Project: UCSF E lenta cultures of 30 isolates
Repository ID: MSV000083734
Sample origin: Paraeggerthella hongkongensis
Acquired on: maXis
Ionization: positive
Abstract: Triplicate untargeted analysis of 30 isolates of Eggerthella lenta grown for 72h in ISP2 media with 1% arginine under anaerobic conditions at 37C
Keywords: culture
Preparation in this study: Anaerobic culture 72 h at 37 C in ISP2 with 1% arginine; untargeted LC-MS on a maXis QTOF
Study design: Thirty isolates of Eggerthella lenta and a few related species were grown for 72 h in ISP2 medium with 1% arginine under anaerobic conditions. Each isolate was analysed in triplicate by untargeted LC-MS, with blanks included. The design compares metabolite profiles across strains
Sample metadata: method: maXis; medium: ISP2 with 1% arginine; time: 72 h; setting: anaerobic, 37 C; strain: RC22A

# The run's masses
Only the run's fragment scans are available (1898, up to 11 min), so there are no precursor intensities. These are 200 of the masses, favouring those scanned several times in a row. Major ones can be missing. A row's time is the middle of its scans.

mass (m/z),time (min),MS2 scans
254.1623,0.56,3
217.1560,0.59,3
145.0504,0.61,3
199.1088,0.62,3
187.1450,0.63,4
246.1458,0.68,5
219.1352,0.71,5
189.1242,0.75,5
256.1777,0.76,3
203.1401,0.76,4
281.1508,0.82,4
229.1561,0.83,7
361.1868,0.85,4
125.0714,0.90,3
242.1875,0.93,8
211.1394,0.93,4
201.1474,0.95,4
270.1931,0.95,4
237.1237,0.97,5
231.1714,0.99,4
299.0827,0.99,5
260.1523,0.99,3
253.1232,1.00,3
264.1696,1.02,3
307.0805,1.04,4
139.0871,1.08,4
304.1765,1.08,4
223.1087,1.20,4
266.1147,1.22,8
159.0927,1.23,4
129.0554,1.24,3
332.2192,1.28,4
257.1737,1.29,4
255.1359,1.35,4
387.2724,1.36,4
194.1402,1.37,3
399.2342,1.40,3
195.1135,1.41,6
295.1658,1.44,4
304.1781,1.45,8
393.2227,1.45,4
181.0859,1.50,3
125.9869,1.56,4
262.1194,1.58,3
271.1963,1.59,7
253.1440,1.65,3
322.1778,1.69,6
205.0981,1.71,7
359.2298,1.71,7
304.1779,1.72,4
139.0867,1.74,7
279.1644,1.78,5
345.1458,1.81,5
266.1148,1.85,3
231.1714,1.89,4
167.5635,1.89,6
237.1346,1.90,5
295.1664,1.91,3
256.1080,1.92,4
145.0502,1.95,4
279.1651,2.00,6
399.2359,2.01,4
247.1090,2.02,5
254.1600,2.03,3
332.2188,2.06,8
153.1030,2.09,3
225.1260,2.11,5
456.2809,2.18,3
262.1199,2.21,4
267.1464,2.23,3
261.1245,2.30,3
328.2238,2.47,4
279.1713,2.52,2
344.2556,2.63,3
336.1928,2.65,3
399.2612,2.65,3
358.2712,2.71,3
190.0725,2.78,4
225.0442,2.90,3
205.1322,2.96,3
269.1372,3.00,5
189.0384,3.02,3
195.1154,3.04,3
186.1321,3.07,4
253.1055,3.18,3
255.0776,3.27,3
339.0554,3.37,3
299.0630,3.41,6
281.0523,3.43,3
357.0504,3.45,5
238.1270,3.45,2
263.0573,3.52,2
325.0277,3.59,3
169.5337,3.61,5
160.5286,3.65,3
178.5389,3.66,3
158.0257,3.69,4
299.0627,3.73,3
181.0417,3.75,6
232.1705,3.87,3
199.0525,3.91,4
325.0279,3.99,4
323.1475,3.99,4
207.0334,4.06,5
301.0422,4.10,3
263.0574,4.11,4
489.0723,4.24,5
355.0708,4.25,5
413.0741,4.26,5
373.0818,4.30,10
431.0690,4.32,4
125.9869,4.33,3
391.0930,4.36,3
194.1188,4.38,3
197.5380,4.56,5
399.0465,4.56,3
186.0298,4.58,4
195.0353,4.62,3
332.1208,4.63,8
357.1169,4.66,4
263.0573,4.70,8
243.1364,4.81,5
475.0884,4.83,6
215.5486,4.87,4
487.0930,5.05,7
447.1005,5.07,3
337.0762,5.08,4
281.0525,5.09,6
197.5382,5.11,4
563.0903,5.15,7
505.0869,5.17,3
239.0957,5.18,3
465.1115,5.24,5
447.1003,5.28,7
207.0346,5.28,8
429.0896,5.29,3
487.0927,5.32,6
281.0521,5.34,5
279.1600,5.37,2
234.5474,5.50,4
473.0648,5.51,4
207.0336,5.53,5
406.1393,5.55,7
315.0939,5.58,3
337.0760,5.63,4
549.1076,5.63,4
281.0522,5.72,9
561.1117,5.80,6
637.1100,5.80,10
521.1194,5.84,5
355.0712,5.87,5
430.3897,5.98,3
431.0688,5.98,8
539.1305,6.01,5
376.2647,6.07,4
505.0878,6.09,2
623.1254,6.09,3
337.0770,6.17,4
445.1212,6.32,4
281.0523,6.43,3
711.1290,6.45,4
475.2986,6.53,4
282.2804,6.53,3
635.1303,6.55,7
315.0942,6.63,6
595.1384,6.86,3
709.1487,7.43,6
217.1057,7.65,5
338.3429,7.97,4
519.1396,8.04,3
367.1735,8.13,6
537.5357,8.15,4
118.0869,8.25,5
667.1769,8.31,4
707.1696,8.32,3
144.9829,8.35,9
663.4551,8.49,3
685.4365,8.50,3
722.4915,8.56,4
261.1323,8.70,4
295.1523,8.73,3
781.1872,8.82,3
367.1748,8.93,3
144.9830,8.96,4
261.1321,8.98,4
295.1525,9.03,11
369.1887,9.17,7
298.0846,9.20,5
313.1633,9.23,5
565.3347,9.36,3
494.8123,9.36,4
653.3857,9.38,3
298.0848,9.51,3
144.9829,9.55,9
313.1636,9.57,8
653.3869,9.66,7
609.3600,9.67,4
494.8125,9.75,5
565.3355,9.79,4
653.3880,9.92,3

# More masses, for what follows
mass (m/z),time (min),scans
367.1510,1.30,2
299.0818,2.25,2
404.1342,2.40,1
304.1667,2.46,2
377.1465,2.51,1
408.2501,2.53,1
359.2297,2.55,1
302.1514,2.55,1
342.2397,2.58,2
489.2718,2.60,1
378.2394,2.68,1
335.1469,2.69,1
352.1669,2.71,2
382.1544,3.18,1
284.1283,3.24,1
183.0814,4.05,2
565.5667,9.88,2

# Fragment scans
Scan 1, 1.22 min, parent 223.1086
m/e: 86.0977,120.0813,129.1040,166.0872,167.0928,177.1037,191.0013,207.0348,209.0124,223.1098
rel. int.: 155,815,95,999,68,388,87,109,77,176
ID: Likely Glycyl-phenylalanine, NCC(=O)NC(Cc1ccccc1)C(=O)O or a close isomer (C11H14N2O3, [M+H]+). (p = 0.90). Class: Carboxylic acids and derivatives. A better scan would help confirm this.
Assigned peaks: 223.1098: C11H15N2O3+ (precursor); 177.1037: C10H13N2O+; 166.0872: C9H12NO2+; 120.0813: C8H10N+

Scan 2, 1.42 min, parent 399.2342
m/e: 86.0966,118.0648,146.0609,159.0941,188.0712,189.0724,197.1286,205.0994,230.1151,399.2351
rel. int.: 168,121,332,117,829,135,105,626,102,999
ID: Tentatively Pyroglutamylisoleucylarginine, CCC(C)C(NC(=O)C1CCC(=O)N1)C(=O)NC(CCCN=C(N)N)C(=O)O or a related isomer (C17H30N6O5, [M+H]+). (p = 0.66).
Assigned peaks: 399.2351: C17H31N6O5+ (precursor); 197.1286: C10H17N2O2+; 188.0712: C11H10NO2+; 146.0609: C9H8NO+; 118.0648: C8H8N+; 86.0966: C5H12N+

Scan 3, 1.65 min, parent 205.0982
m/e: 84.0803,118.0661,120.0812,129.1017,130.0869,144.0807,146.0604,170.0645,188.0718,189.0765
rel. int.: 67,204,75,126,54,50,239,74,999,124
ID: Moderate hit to Tryptophan, C(N)(Cc1c[nH]c2ccccc12)C(=O)O; C11H12N2O2 as [M+H]+. The formula is firmer than the structure. Could also be O=C(O)CNCc1c[nH]c2ccccc12. Belongs to Organoheterocyclic compounds / Indoles and derivatives.
Assigned peaks: 188.0718: C11H10NO2+; 146.0604: C9H8NO+; 144.0807: C10H10N+; 118.0661: C8H8N+

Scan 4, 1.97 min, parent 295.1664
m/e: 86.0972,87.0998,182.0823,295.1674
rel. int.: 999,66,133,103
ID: Tentatively H-Leu-Tyr-OH, CC(C)CC(N)C(=O)NC(Cc1ccc(O)cc1)C(=O)O or a related isomer (C15H22N2O4, [M+H]+). (p = 0.66).
Assigned peaks: 182.0823: C9H12NO3+; 86.0972: C5H12N+

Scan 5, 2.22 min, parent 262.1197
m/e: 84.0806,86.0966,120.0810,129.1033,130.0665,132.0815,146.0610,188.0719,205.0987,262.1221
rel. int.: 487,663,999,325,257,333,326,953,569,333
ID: Likely Glycyl-tryptophan, NCC(=O)NC(Cc1c[nH]c2ccccc12)C(=O)O or a close isomer (C13H15N3O3, [M+H]+). (p = 0.75). Class: Carboxylic acids and derivatives.
Assigned peaks: 262.1221: C13H16N3O3+ (precursor); 205.0987: C11H13N2O2+; 188.0719: C11H10NO2+; 146.0610: C9H8NO+; 132.0815: C9H10N+; 120.0810: C8H10N+; 86.0966: C5H12N+; 84.0806: C5H10N+

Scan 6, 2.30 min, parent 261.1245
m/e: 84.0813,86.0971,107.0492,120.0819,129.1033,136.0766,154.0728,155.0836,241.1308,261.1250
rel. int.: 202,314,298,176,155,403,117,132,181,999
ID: Tentatively cyclo(tyrosyl-prolyl), O=C1NC(Cc2ccc(O)cc2)C(=O)N2CCCC12 or a related isomer (C14H16N2O3, [M+H]+). (p = 0.67). Class: Carboxylic acids and derivatives.
Assigned peaks: 261.1250: C14H17N2O3+ (precursor); 136.0766: C8H10NO+; 129.1033: C6H13N2O+; 120.0819: C8H10N+; 107.0492: C7H7O+; 86.0971: C5H12N+; 84.0813: C5H10N+

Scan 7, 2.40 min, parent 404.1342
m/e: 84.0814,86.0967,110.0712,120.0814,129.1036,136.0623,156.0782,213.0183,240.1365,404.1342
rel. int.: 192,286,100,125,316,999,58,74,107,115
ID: Tentatively B-Factor, CCCCOP(=O)(O)OC1C(CO)OC(n2cnc3c(N)ncnc32)C1O or a related isomer (C14H22N5O7P, [M+H]+). (p = 0.52). Class: Purine nucleotides.
Structure candidates for C14H22N5O7P [M+H]+, most likely first: 0.22 B-Factor, CCCCOP(=O)(O)OC1C(CO)OC(n2cnc3c(N)ncnc32)C1O; 0.08 CCCCOC1C(OP(=O)(O)O)C(CO)OC1n1cnc2c(N)ncnc21 (in silico); 0.70 not listed
Assigned peaks: 404.1342: C14H23N5O7P+ (precursor); 156.0782: C4H15NO3P+; 136.0623: C5H6N5+; 120.0814: C8H10N+; 110.0712: C5H8N3+; 86.0967: C5H12N+; 84.0814: C5H10N+

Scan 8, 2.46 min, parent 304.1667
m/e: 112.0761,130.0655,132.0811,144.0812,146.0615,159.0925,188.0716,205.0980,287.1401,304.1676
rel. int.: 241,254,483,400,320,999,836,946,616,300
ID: Tentatively tryptophylvaline, CC(C)C(NC(=O)C(N)Cc1c[nH]c2ccccc12)C(=O)O or a related isomer (C16H21N3O3, [M+H]+). (p = 0.56).
Assigned peaks: 304.1676: C16H22N3O3+ (precursor); 287.1401: C16H19N2O3+; 205.0980: C11H13N2O2+; 188.0716: C11H10NO2+; 159.0925: C10H11N2+; 144.0812: C10H10N+; 132.0811: C9H10N+; 130.0655: C9H8N+; 112.0761: C6H10NO+

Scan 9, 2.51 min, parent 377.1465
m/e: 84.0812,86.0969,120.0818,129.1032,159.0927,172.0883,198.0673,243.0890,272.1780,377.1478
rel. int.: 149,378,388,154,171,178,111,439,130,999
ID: Tentatively Riboflavin, Cc1cc2nc3c(=O)[nH]c(=O)nc-3n(CC(O)C(O)C(O)CO)c2cc1C (C17H20N4O6, [M+H]+). (p = 0.59). Class: Pteridines and derivatives.
Structure candidates for C17H20N4O6 [M+H]+, most likely first: 0.59 Riboflavin, Cc1cc2nc3c(=O)[nH]c(=O)nc-3n(CC(O)C(O)C(O)CO)c2cc1C; 0.09 Cc1cc2nc3[nH]c(=O)n(CC(O)C(O)C(O)CO)c(=O)c3nc2cc1C; 0.08 Cc1cc2nc(-c3nnco3)c(=O)n(CC(O)C(O)C(O)CO)c2cc1C; 0.06 Cc1cccc2c1nc1c(=O)n(C)c(=O)nc-1n2CC(O)C(O)C(O)CO; 0.18 not listed
Assigned peaks: 377.1478: C17H21N4O6+ (precursor); 243.0890: C12H11N4O2+; 198.0673: C11H8N3O+; 159.0927: C10H11N2+; 129.1032: C6H13N2O+; 120.0818: C8H10N+; 86.0969: C5H12N+; 84.0812: C5H10N+

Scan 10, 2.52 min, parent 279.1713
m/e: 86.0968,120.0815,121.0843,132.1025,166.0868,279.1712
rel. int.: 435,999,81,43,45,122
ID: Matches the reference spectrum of H-Phe-Leu-OH. Formula C15H22N2O3, ion [M+H]+, structure CC(C)CC(NC(=O)C(N)Cc1ccccc1)C(=O)O. Alternative with the same formula: H-Leu-Phe-OH (CC(C)CC(N)C(=O)NC(Cc1ccccc1)C(=O)O).
Assigned peaks: 279.1712: C15H23N2O3+ (precursor); 132.1025: C6H14NO2+; 120.0815: C8H10N+; 86.0968: C5H12N+

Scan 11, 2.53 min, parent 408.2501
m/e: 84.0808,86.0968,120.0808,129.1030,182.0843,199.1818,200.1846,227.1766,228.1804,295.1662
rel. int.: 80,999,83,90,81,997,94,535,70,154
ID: Likely Leu-Leu-Tyr, CC(C)CC(N)C(=O)NC(CC(C)C)C(=O)NC(Cc1ccc(O)cc1)C(=O)O or a close isomer (C21H33N3O5, [M+H]+). (p = 0.89). Class: Polypeptides.
Structure candidates for C21H33N3O5 [M+H]+, most likely first: 0.07 Leu-Leu-Tyr, CC(C)CC(N)C(=O)NC(CC(C)C)C(=O)NC(Cc1ccc(O)cc1)C(=O)O; 0.05 Leu-Ile-Tyr, CCC(C)C(NC(=O)C(N)CC(C)C)C(=O)NC(Cc1ccc(O)cc1)C(=O)O; 0.03 Ile-Leu-Tyr, CCC(C)C(N)C(=O)NC(CC(C)C)C(=O)NC(Cc1ccc(O)cc1)C(=O)O; 0.85 not listed
Assigned peaks: 295.1662: C15H23N2O4+; 227.1766: C12H23N2O2+; 199.1818: C11H23N2O+; 129.1030: C6H13N2O+; 120.0808: C8H10N+; 86.0968: C5H12N+; 84.0808: C5H10N+

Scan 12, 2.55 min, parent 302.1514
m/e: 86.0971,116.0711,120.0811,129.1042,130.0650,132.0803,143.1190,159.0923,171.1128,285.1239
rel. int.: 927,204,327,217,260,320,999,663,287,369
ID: Likely trp-pro, NC(Cc1c[nH]c2ccccc12)C(=O)N1CCCC1C(=O)O or a close isomer (C16H19N3O3, [M+H]+). (p = 0.74). Class: Carboxylic acids and derivatives.
Assigned peaks: 285.1239: C16H17N2O3+; 171.1128: C8H15N2O2+; 159.0923: C10H11N2+; 143.1190: C7H15N2O+; 132.0803: C9H10N+; 130.0650: C9H8N+; 120.0811: C8H10N+; 116.0711: C5H10NO2+; 86.0971: C5H12N+

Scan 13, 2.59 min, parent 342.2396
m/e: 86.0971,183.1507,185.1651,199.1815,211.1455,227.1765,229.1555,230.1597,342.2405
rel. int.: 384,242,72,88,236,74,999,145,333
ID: [M+H]+ of C17H31N3O4. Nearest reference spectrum diprotin A, CCC(C)C(N)C(=O)N1CCCC1C(=O)NC(C(=O)O)C(C)CC; the fit is partial, so an isomer is as likely. Compound class: Organic acids and derivatives > Carboxylic acids and derivatives.
Assigned peaks: 342.2405: C17H32N3O4+ (precursor); 229.1555: C11H21N2O3+; 211.1455: C11H19N2O2+; 183.1507: C10H19N2O+; 86.0971: C5H12N+

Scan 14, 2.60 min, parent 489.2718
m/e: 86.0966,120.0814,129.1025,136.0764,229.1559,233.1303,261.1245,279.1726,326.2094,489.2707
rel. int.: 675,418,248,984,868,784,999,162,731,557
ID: Tentatively CC(C)CC(N)C(=O)N1CCCC1C(=O)NC(Cc1ccc(O)cc1)C(=O)N1CCCC1C(=O)O or a related isomer (C25H36N4O6, [M+H]+). (p = 0.51). Class: Polypeptides.
Assigned peaks: 489.2707: C25H37N4O6+ (precursor); 279.1726: C15H23N2O3+; 261.1245: C14H17N2O3+; 233.1303: C13H17N2O2+; 229.1559: C11H21N2O3+; 136.0764: C8H10NO+; 129.1025: C6H13N2O+; 120.0814: C8H10N+; 86.0966: C5H12N+

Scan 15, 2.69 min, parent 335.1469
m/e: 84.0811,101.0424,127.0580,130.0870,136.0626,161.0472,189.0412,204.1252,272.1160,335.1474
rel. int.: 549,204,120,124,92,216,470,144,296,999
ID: Tentatively Lipoyllysine, NC(CCCCNC(=O)CCCCC1CCSS1)C(=O)O (C14H26N2O3S2, [M+H]+). (p = 0.57).
Structure candidates for C14H26N2O3S2 [M+H]+, most likely first: 0.57 Lipoyllysine, NC(CCCCNC(=O)CCCCC1CCSS1)C(=O)O; 0.43 not listed
Assigned peaks: 335.1474: C14H27N2O3S2+ (precursor); 272.1160: C13H22NOS2+; 204.1252: C12H16N2O+•; 189.0412: C8H13OS2+; 161.0472: C9H7NO2+•; 136.0626: C7H8N2O+•; 130.0870: C6H12NO2+; 127.0580: C7H11S+; 101.0424: C5H9S+; 84.0811: C5H10N+

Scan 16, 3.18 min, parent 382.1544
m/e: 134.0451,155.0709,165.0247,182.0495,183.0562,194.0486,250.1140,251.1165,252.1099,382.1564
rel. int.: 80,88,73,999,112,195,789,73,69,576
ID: [M+H]+ of C16H23N5O4S, probably CSc1nc(NCC=C(C)C)c2ncn(C3OC(CO)C(O)C3O)c2n1. (p = 0.73). Class: Purine nucleosides.
Structure candidates for C16H23N5O4S [M+H]+, most likely first: 0.73 CSc1nc(NCC=C(C)C)c2ncn(C3OC(CO)C(O)C3O)c2n1; 0.27 not listed
Assigned peaks: 382.1564: C16H24N5O4S+ (precursor); 252.1099: C10H14N5O3+; 194.0486: C6H12NO4S+; 155.0709: C8H11O3+; 134.0451: C4H8NO4+

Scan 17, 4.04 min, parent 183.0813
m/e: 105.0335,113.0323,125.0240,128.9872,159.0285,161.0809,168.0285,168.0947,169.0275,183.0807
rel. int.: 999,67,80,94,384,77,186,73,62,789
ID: Tentatively Benzophenone, O=C(c1ccccc1)c1ccccc1 (C13H10O, [M+H]+). (p = 0.58). Class: Benzene and substituted derivatives.
Structure candidates for C13H10O [M+H]+, most likely first: 0.58 Benzophenone, O=C(c1ccccc1)c1ccccc1; 0.42 not listed
Assigned peaks: 183.0807: C13H11O+ (precursor); 105.0335: C7H5O+

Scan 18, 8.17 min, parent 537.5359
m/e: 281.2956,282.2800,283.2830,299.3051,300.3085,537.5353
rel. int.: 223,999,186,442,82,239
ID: Tentatively N-[2-(hexadecanoylamino)ethyl]hexadecanamide, CCCCCCCCCCCCCCCC(=O)NCCNC(=O)CCCCCCCCCCCCCCC or a related isomer (C34H68N2O2, [M+H]+). (p = 0.67). Class: Fatty Acyls.
Assigned peaks: 537.5353: C34H69N2O2+ (precursor); 299.3051: C18H39N2O+; 282.2800: C18H36NO+; 281.2956: C18H37N2+

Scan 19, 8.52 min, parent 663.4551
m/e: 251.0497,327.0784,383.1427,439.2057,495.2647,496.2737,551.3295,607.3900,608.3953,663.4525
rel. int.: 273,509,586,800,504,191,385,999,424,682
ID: [M+H]+ of C42H63O4P. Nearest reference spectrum Tris(2,4-di-tert-butylphenyl)phosphate, CC(C)(C)c1ccc(OP(=O)(Oc2ccc(C(C)(C)C)cc2C(C)(C)C)Oc2ccc(C(C)(C)C)cc2C(C)(C)C)c(C(C)(C)C)c1; the fit is partial, so an isomer is as likely.
Assigned peaks: 663.4525: C42H64O4P+ (precursor); 607.3900: C38H56O4P+; 551.3295: C34H48O4P+; 496.2737: C30H41O4P+•; 495.2647: C30H40O4P+; 439.2057: C26H32O4P+; 383.1427: C22H24O4P+; 327.0784: C18H16O4P+

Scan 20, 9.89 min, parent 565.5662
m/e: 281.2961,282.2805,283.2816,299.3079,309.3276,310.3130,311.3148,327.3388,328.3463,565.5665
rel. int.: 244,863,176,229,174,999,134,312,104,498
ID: Likely N-[2-(hexadecanoylamino)ethyl]octadecanamide, CCCCCCCCCCCCCCCCCC(=O)NCCNC(=O)CCCCCCCCCCCCCCC or a close isomer (C36H72N2O2, [M+H]+). (p = 0.72).
Assigned peaks: 565.5665: C36H73N2O2+ (precursor); 327.3388: C20H43N2O+; 310.3130: C20H40NO+; 309.3276: C20H41N2+; 299.3079: C18H39N2O+; 282.2805: C18H36NO+; 281.2961: C18H37N2+

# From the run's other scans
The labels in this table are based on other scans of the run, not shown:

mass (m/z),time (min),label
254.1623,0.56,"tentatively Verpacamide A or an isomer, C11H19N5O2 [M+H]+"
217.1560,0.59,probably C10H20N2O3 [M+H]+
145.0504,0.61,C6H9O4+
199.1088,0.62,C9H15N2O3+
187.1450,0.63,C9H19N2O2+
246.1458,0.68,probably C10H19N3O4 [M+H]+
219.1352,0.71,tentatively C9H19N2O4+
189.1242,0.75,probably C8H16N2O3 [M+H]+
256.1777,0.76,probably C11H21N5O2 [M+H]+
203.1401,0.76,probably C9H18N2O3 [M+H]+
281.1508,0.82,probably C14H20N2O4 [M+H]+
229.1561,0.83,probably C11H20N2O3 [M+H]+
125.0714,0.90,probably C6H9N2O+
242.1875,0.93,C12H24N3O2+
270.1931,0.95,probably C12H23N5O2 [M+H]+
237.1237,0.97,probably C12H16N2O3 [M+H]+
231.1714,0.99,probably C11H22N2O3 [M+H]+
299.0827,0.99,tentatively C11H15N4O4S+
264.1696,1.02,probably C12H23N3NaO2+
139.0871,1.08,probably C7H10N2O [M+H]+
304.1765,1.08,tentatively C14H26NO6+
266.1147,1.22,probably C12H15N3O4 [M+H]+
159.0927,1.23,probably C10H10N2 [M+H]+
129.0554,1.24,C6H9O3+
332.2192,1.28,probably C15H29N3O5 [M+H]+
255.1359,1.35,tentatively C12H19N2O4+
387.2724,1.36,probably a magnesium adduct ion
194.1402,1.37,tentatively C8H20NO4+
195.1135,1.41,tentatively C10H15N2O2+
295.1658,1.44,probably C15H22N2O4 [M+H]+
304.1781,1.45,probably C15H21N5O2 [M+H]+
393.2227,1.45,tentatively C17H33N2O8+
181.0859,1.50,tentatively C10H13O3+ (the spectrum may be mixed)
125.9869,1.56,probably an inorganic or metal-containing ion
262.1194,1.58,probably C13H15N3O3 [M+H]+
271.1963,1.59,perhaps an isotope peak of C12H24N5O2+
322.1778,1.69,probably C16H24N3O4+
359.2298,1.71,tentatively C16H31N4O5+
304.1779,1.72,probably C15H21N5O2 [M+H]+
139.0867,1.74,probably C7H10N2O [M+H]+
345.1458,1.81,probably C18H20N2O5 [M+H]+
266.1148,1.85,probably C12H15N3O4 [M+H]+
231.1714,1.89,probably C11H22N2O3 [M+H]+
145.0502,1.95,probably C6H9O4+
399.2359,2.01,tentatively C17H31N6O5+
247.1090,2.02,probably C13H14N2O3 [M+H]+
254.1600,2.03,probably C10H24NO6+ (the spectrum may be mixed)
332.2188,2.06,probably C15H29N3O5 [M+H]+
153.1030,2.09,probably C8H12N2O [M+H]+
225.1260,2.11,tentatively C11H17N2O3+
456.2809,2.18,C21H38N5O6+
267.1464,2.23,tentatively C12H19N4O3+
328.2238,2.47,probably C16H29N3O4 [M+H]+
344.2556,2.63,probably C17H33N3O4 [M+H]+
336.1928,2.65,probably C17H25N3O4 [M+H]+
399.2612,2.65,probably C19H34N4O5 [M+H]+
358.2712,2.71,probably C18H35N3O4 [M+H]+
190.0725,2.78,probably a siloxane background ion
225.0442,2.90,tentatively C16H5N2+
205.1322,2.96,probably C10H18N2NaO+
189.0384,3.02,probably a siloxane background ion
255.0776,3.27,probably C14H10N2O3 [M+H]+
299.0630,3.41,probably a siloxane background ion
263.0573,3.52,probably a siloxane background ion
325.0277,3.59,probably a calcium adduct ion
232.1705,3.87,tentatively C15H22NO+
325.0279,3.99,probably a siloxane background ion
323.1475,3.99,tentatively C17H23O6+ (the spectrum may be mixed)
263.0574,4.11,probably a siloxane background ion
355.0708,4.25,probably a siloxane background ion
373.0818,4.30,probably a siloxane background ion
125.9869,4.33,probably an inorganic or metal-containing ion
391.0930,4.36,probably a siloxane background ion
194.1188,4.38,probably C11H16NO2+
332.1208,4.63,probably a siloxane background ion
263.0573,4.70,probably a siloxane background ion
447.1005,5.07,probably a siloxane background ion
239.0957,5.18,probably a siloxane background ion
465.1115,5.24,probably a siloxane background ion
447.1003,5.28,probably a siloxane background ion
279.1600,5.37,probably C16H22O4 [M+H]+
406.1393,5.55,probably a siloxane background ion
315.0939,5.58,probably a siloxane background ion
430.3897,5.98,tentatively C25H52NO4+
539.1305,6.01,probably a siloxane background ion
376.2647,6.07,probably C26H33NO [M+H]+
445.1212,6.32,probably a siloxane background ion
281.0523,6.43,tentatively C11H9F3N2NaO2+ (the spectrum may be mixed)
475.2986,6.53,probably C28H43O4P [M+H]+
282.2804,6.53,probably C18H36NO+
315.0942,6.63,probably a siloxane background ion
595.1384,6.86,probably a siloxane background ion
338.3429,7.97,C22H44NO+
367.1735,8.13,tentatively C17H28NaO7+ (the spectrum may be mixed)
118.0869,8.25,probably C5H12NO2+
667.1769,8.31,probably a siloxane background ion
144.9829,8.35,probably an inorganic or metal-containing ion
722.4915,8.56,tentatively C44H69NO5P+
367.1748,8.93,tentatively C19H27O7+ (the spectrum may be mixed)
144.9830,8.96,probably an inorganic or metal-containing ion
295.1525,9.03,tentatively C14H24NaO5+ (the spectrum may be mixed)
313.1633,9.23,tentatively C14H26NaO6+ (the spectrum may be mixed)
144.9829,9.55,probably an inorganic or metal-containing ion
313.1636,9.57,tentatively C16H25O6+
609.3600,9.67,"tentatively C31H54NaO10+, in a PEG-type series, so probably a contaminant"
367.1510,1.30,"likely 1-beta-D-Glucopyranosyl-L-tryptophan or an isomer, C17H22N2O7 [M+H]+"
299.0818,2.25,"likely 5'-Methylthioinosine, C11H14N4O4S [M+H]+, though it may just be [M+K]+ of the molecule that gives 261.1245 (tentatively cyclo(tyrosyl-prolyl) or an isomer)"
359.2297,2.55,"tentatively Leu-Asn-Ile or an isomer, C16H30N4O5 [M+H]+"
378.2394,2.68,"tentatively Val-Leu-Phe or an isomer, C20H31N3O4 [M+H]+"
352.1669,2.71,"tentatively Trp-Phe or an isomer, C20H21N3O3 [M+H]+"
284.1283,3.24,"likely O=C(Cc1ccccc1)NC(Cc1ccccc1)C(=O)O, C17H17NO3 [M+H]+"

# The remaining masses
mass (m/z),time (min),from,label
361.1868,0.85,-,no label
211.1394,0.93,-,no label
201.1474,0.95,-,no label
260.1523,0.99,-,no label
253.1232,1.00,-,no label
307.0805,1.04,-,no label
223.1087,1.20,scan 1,"likely Glycyl-phenylalanine or an isomer, C11H14N2O3 [M+H]+"
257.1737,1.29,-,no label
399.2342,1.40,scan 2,"tentatively Pyroglutamylisoleucylarginine or an isomer, C17H30N6O5 [M+H]+"
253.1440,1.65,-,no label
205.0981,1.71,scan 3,"tentatively Tryptophan or an isomer, C11H12N2O2 [M+H]+"
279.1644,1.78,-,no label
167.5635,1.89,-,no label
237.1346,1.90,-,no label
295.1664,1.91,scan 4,"tentatively H-Leu-Tyr-OH or an isomer, C15H22N2O4 [M+H]+"
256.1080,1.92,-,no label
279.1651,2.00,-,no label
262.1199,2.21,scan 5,"likely Glycyl-tryptophan or an isomer, C13H15N3O3 [M+H]+"
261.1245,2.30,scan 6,"tentatively cyclo(tyrosyl-prolyl) or an isomer, C14H16N2O3 [M+H]+"
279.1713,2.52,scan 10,"putatively H-Phe-Leu-OH or an isomer, C15H22N2O3 [M+H]+"
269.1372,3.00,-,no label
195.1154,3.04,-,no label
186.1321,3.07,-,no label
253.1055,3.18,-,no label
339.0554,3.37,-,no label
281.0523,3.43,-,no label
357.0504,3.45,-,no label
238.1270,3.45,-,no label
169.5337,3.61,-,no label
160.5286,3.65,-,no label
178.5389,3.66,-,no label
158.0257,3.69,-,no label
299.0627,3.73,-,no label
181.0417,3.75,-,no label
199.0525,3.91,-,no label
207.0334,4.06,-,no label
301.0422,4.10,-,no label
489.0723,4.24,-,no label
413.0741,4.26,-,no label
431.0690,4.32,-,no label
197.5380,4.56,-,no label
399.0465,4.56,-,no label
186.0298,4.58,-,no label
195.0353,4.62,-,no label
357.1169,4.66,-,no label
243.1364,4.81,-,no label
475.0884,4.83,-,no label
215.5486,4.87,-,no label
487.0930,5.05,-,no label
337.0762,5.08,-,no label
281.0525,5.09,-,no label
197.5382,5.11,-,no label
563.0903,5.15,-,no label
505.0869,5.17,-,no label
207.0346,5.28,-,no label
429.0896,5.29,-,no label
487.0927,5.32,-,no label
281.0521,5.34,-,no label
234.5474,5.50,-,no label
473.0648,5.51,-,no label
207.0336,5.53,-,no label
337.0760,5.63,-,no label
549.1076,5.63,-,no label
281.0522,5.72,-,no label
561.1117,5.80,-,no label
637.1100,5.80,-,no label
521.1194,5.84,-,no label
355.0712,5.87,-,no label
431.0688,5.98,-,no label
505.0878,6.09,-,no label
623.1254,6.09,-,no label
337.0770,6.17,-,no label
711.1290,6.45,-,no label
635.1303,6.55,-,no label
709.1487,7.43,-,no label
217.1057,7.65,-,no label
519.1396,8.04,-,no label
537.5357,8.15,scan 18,"tentatively N-[2-(hexadecanoylamino)ethyl]hexadecanamide or an isomer, C34H68N2O2 [M+H]+, usually a lab contaminant"
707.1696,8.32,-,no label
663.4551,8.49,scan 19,"tentatively Tris(2,4-di-tert-butylphenyl)phosphate or an isomer, C42H63O4P [M+H]+, usually a lab contaminant"
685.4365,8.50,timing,"probably [M+Na]+ of the molecule that gives 663.4551 (tentatively Tris(2,4-di-tert-butylphenyl)phosphate or an isomer), usually a lab contaminant"
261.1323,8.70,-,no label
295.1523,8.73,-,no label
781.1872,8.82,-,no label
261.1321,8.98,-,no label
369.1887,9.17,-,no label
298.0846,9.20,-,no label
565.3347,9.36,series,"probably a PEG-type polymer or detergent, one of a series with steps of C2H4O"
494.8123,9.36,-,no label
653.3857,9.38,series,"probably a PEG-type polymer or detergent, one of a series with steps of C2H4O"
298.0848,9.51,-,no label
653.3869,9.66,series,"probably a PEG-type polymer or detergent, one of a series with steps of C2H4O"
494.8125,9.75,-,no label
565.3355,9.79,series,"probably a PEG-type polymer or detergent, one of a series with steps of C2H4O"
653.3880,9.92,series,"probably a PEG-type polymer or detergent, one of a series with steps of C2H4O"
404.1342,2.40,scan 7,"tentatively B-Factor or an isomer, C14H22N5O7P [M+H]+"
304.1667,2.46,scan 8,"tentatively tryptophylvaline or an isomer, C16H21N3O3 [M+H]+"
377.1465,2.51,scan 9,"tentatively Riboflavin, C17H20N4O6 [M+H]+"
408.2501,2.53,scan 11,"likely Leu-Leu-Tyr or an isomer, C21H33N3O5 [M+H]+"
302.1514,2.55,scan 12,"likely trp-pro or an isomer, C16H19N3O3 [M+H]+"
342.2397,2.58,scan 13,"tentatively diprotin A or an isomer, C17H31N3O4 [M+H]+"
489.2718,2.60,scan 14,"tentatively CC(C)CC(N)C(=O)N1CCCC1C(=O)NC(Cc1ccc(O)cc1)C(=O)N1CCCC1C(=O)O or an isomer, C25H36N4O6 [M+H]+"
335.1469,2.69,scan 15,"tentatively Lipoyllysine, C14H26N2O3S2 [M+H]+"
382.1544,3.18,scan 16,"likely CSc1nc(NCC=C(C)C)c2ncn(C3OC(CO)C(O)C3O)c2n1, C16H23N5O4S [M+H]+"
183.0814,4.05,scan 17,"tentatively Benzophenone, C13H10O [M+H]+, usually a lab contaminant"
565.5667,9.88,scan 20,"likely N-[2-(hexadecanoylamino)ethyl]octadecanamide or an isomer, C36H72N2O2 [M+H]+, usually a lab contaminant"

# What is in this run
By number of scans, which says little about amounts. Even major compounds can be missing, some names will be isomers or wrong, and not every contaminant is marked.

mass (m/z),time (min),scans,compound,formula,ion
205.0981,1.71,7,tentatively Tryptophan or an isomer,C11H12N2O2,[M+H]+
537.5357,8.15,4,"tentatively N-[2-(hexadecanoylamino)ethyl]hexadecanamide or an isomer, usually a lab contaminant",C34H68N2O2,[M+H]+
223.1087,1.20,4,likely Glycyl-phenylalanine or an isomer,C11H14N2O3,[M+H]+
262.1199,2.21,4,likely Glycyl-tryptophan or an isomer,C13H15N3O3,[M+H]+
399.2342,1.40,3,tentatively Pyroglutamylisoleucylarginine or an isomer,C17H30N6O5,[M+H]+
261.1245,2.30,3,tentatively cyclo(tyrosyl-prolyl) or an isomer,C14H16N2O3,[M+H]+
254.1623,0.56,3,tentatively Verpacamide A or an isomer,C11H19N5O2,[M+H]+
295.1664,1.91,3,tentatively H-Leu-Tyr-OH or an isomer,C15H22N2O4,[M+H]+
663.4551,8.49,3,"tentatively Tris(2,4-di-tert-butylphenyl)phosphate or an isomer, usually a lab contaminant",C42H63O4P,[M+H]+
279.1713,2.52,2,putatively H-Phe-Leu-OH or an isomer,C15H22N2O3,[M+H]+
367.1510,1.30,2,likely 1-beta-D-Glucopyranosyl-L-tryptophan or an isomer,C17H22N2O7,[M+H]+
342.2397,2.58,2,tentatively diprotin A or an isomer,C17H31N3O4,[M+H]+
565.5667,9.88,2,"likely N-[2-(hexadecanoylamino)ethyl]octadecanamide or an isomer, usually a lab contaminant",C36H72N2O2,[M+H]+
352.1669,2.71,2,tentatively Trp-Phe or an isomer,C20H21N3O3,[M+H]+
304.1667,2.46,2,tentatively tryptophylvaline or an isomer,C16H21N3O3,[M+H]+
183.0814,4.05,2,"tentatively Benzophenone, usually a lab contaminant",C13H10O,[M+H]+
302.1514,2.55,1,likely trp-pro or an isomer,C16H19N3O3,[M+H]+
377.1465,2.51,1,tentatively Riboflavin,C17H20N4O6,[M+H]+
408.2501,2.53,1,likely Leu-Leu-Tyr or an isomer,C21H33N3O5,[M+H]+
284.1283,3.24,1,likely O=C(Cc1ccccc1)NC(Cc1ccccc1)C(=O)O,C17H17NO3,[M+H]+
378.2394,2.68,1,tentatively Val-Leu-Phe or an isomer,C20H31N3O4,[M+H]+
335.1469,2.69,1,tentatively Lipoyllysine,C14H26N2O3S2,[M+H]+
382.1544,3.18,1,likely CSc1nc(NCC=C(C)C)c2ncn(C3OC(CO)C(O)C3O)c2n1,C16H23N5O4S,[M+H]+
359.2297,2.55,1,tentatively Leu-Asn-Ile or an isomer,C16H30N4O5,[M+H]+
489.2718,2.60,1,tentatively CC(C)CC(N)C(=O)N1CCCC1C(=O)NC(Cc1ccc(O)cc1)C(=O)N1CCCC1C(=O)O or an isomer,C25H36N4O6,[M+H]+
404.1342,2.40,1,tentatively B-Factor or an isomer,C14H22N5O7P,[M+H]+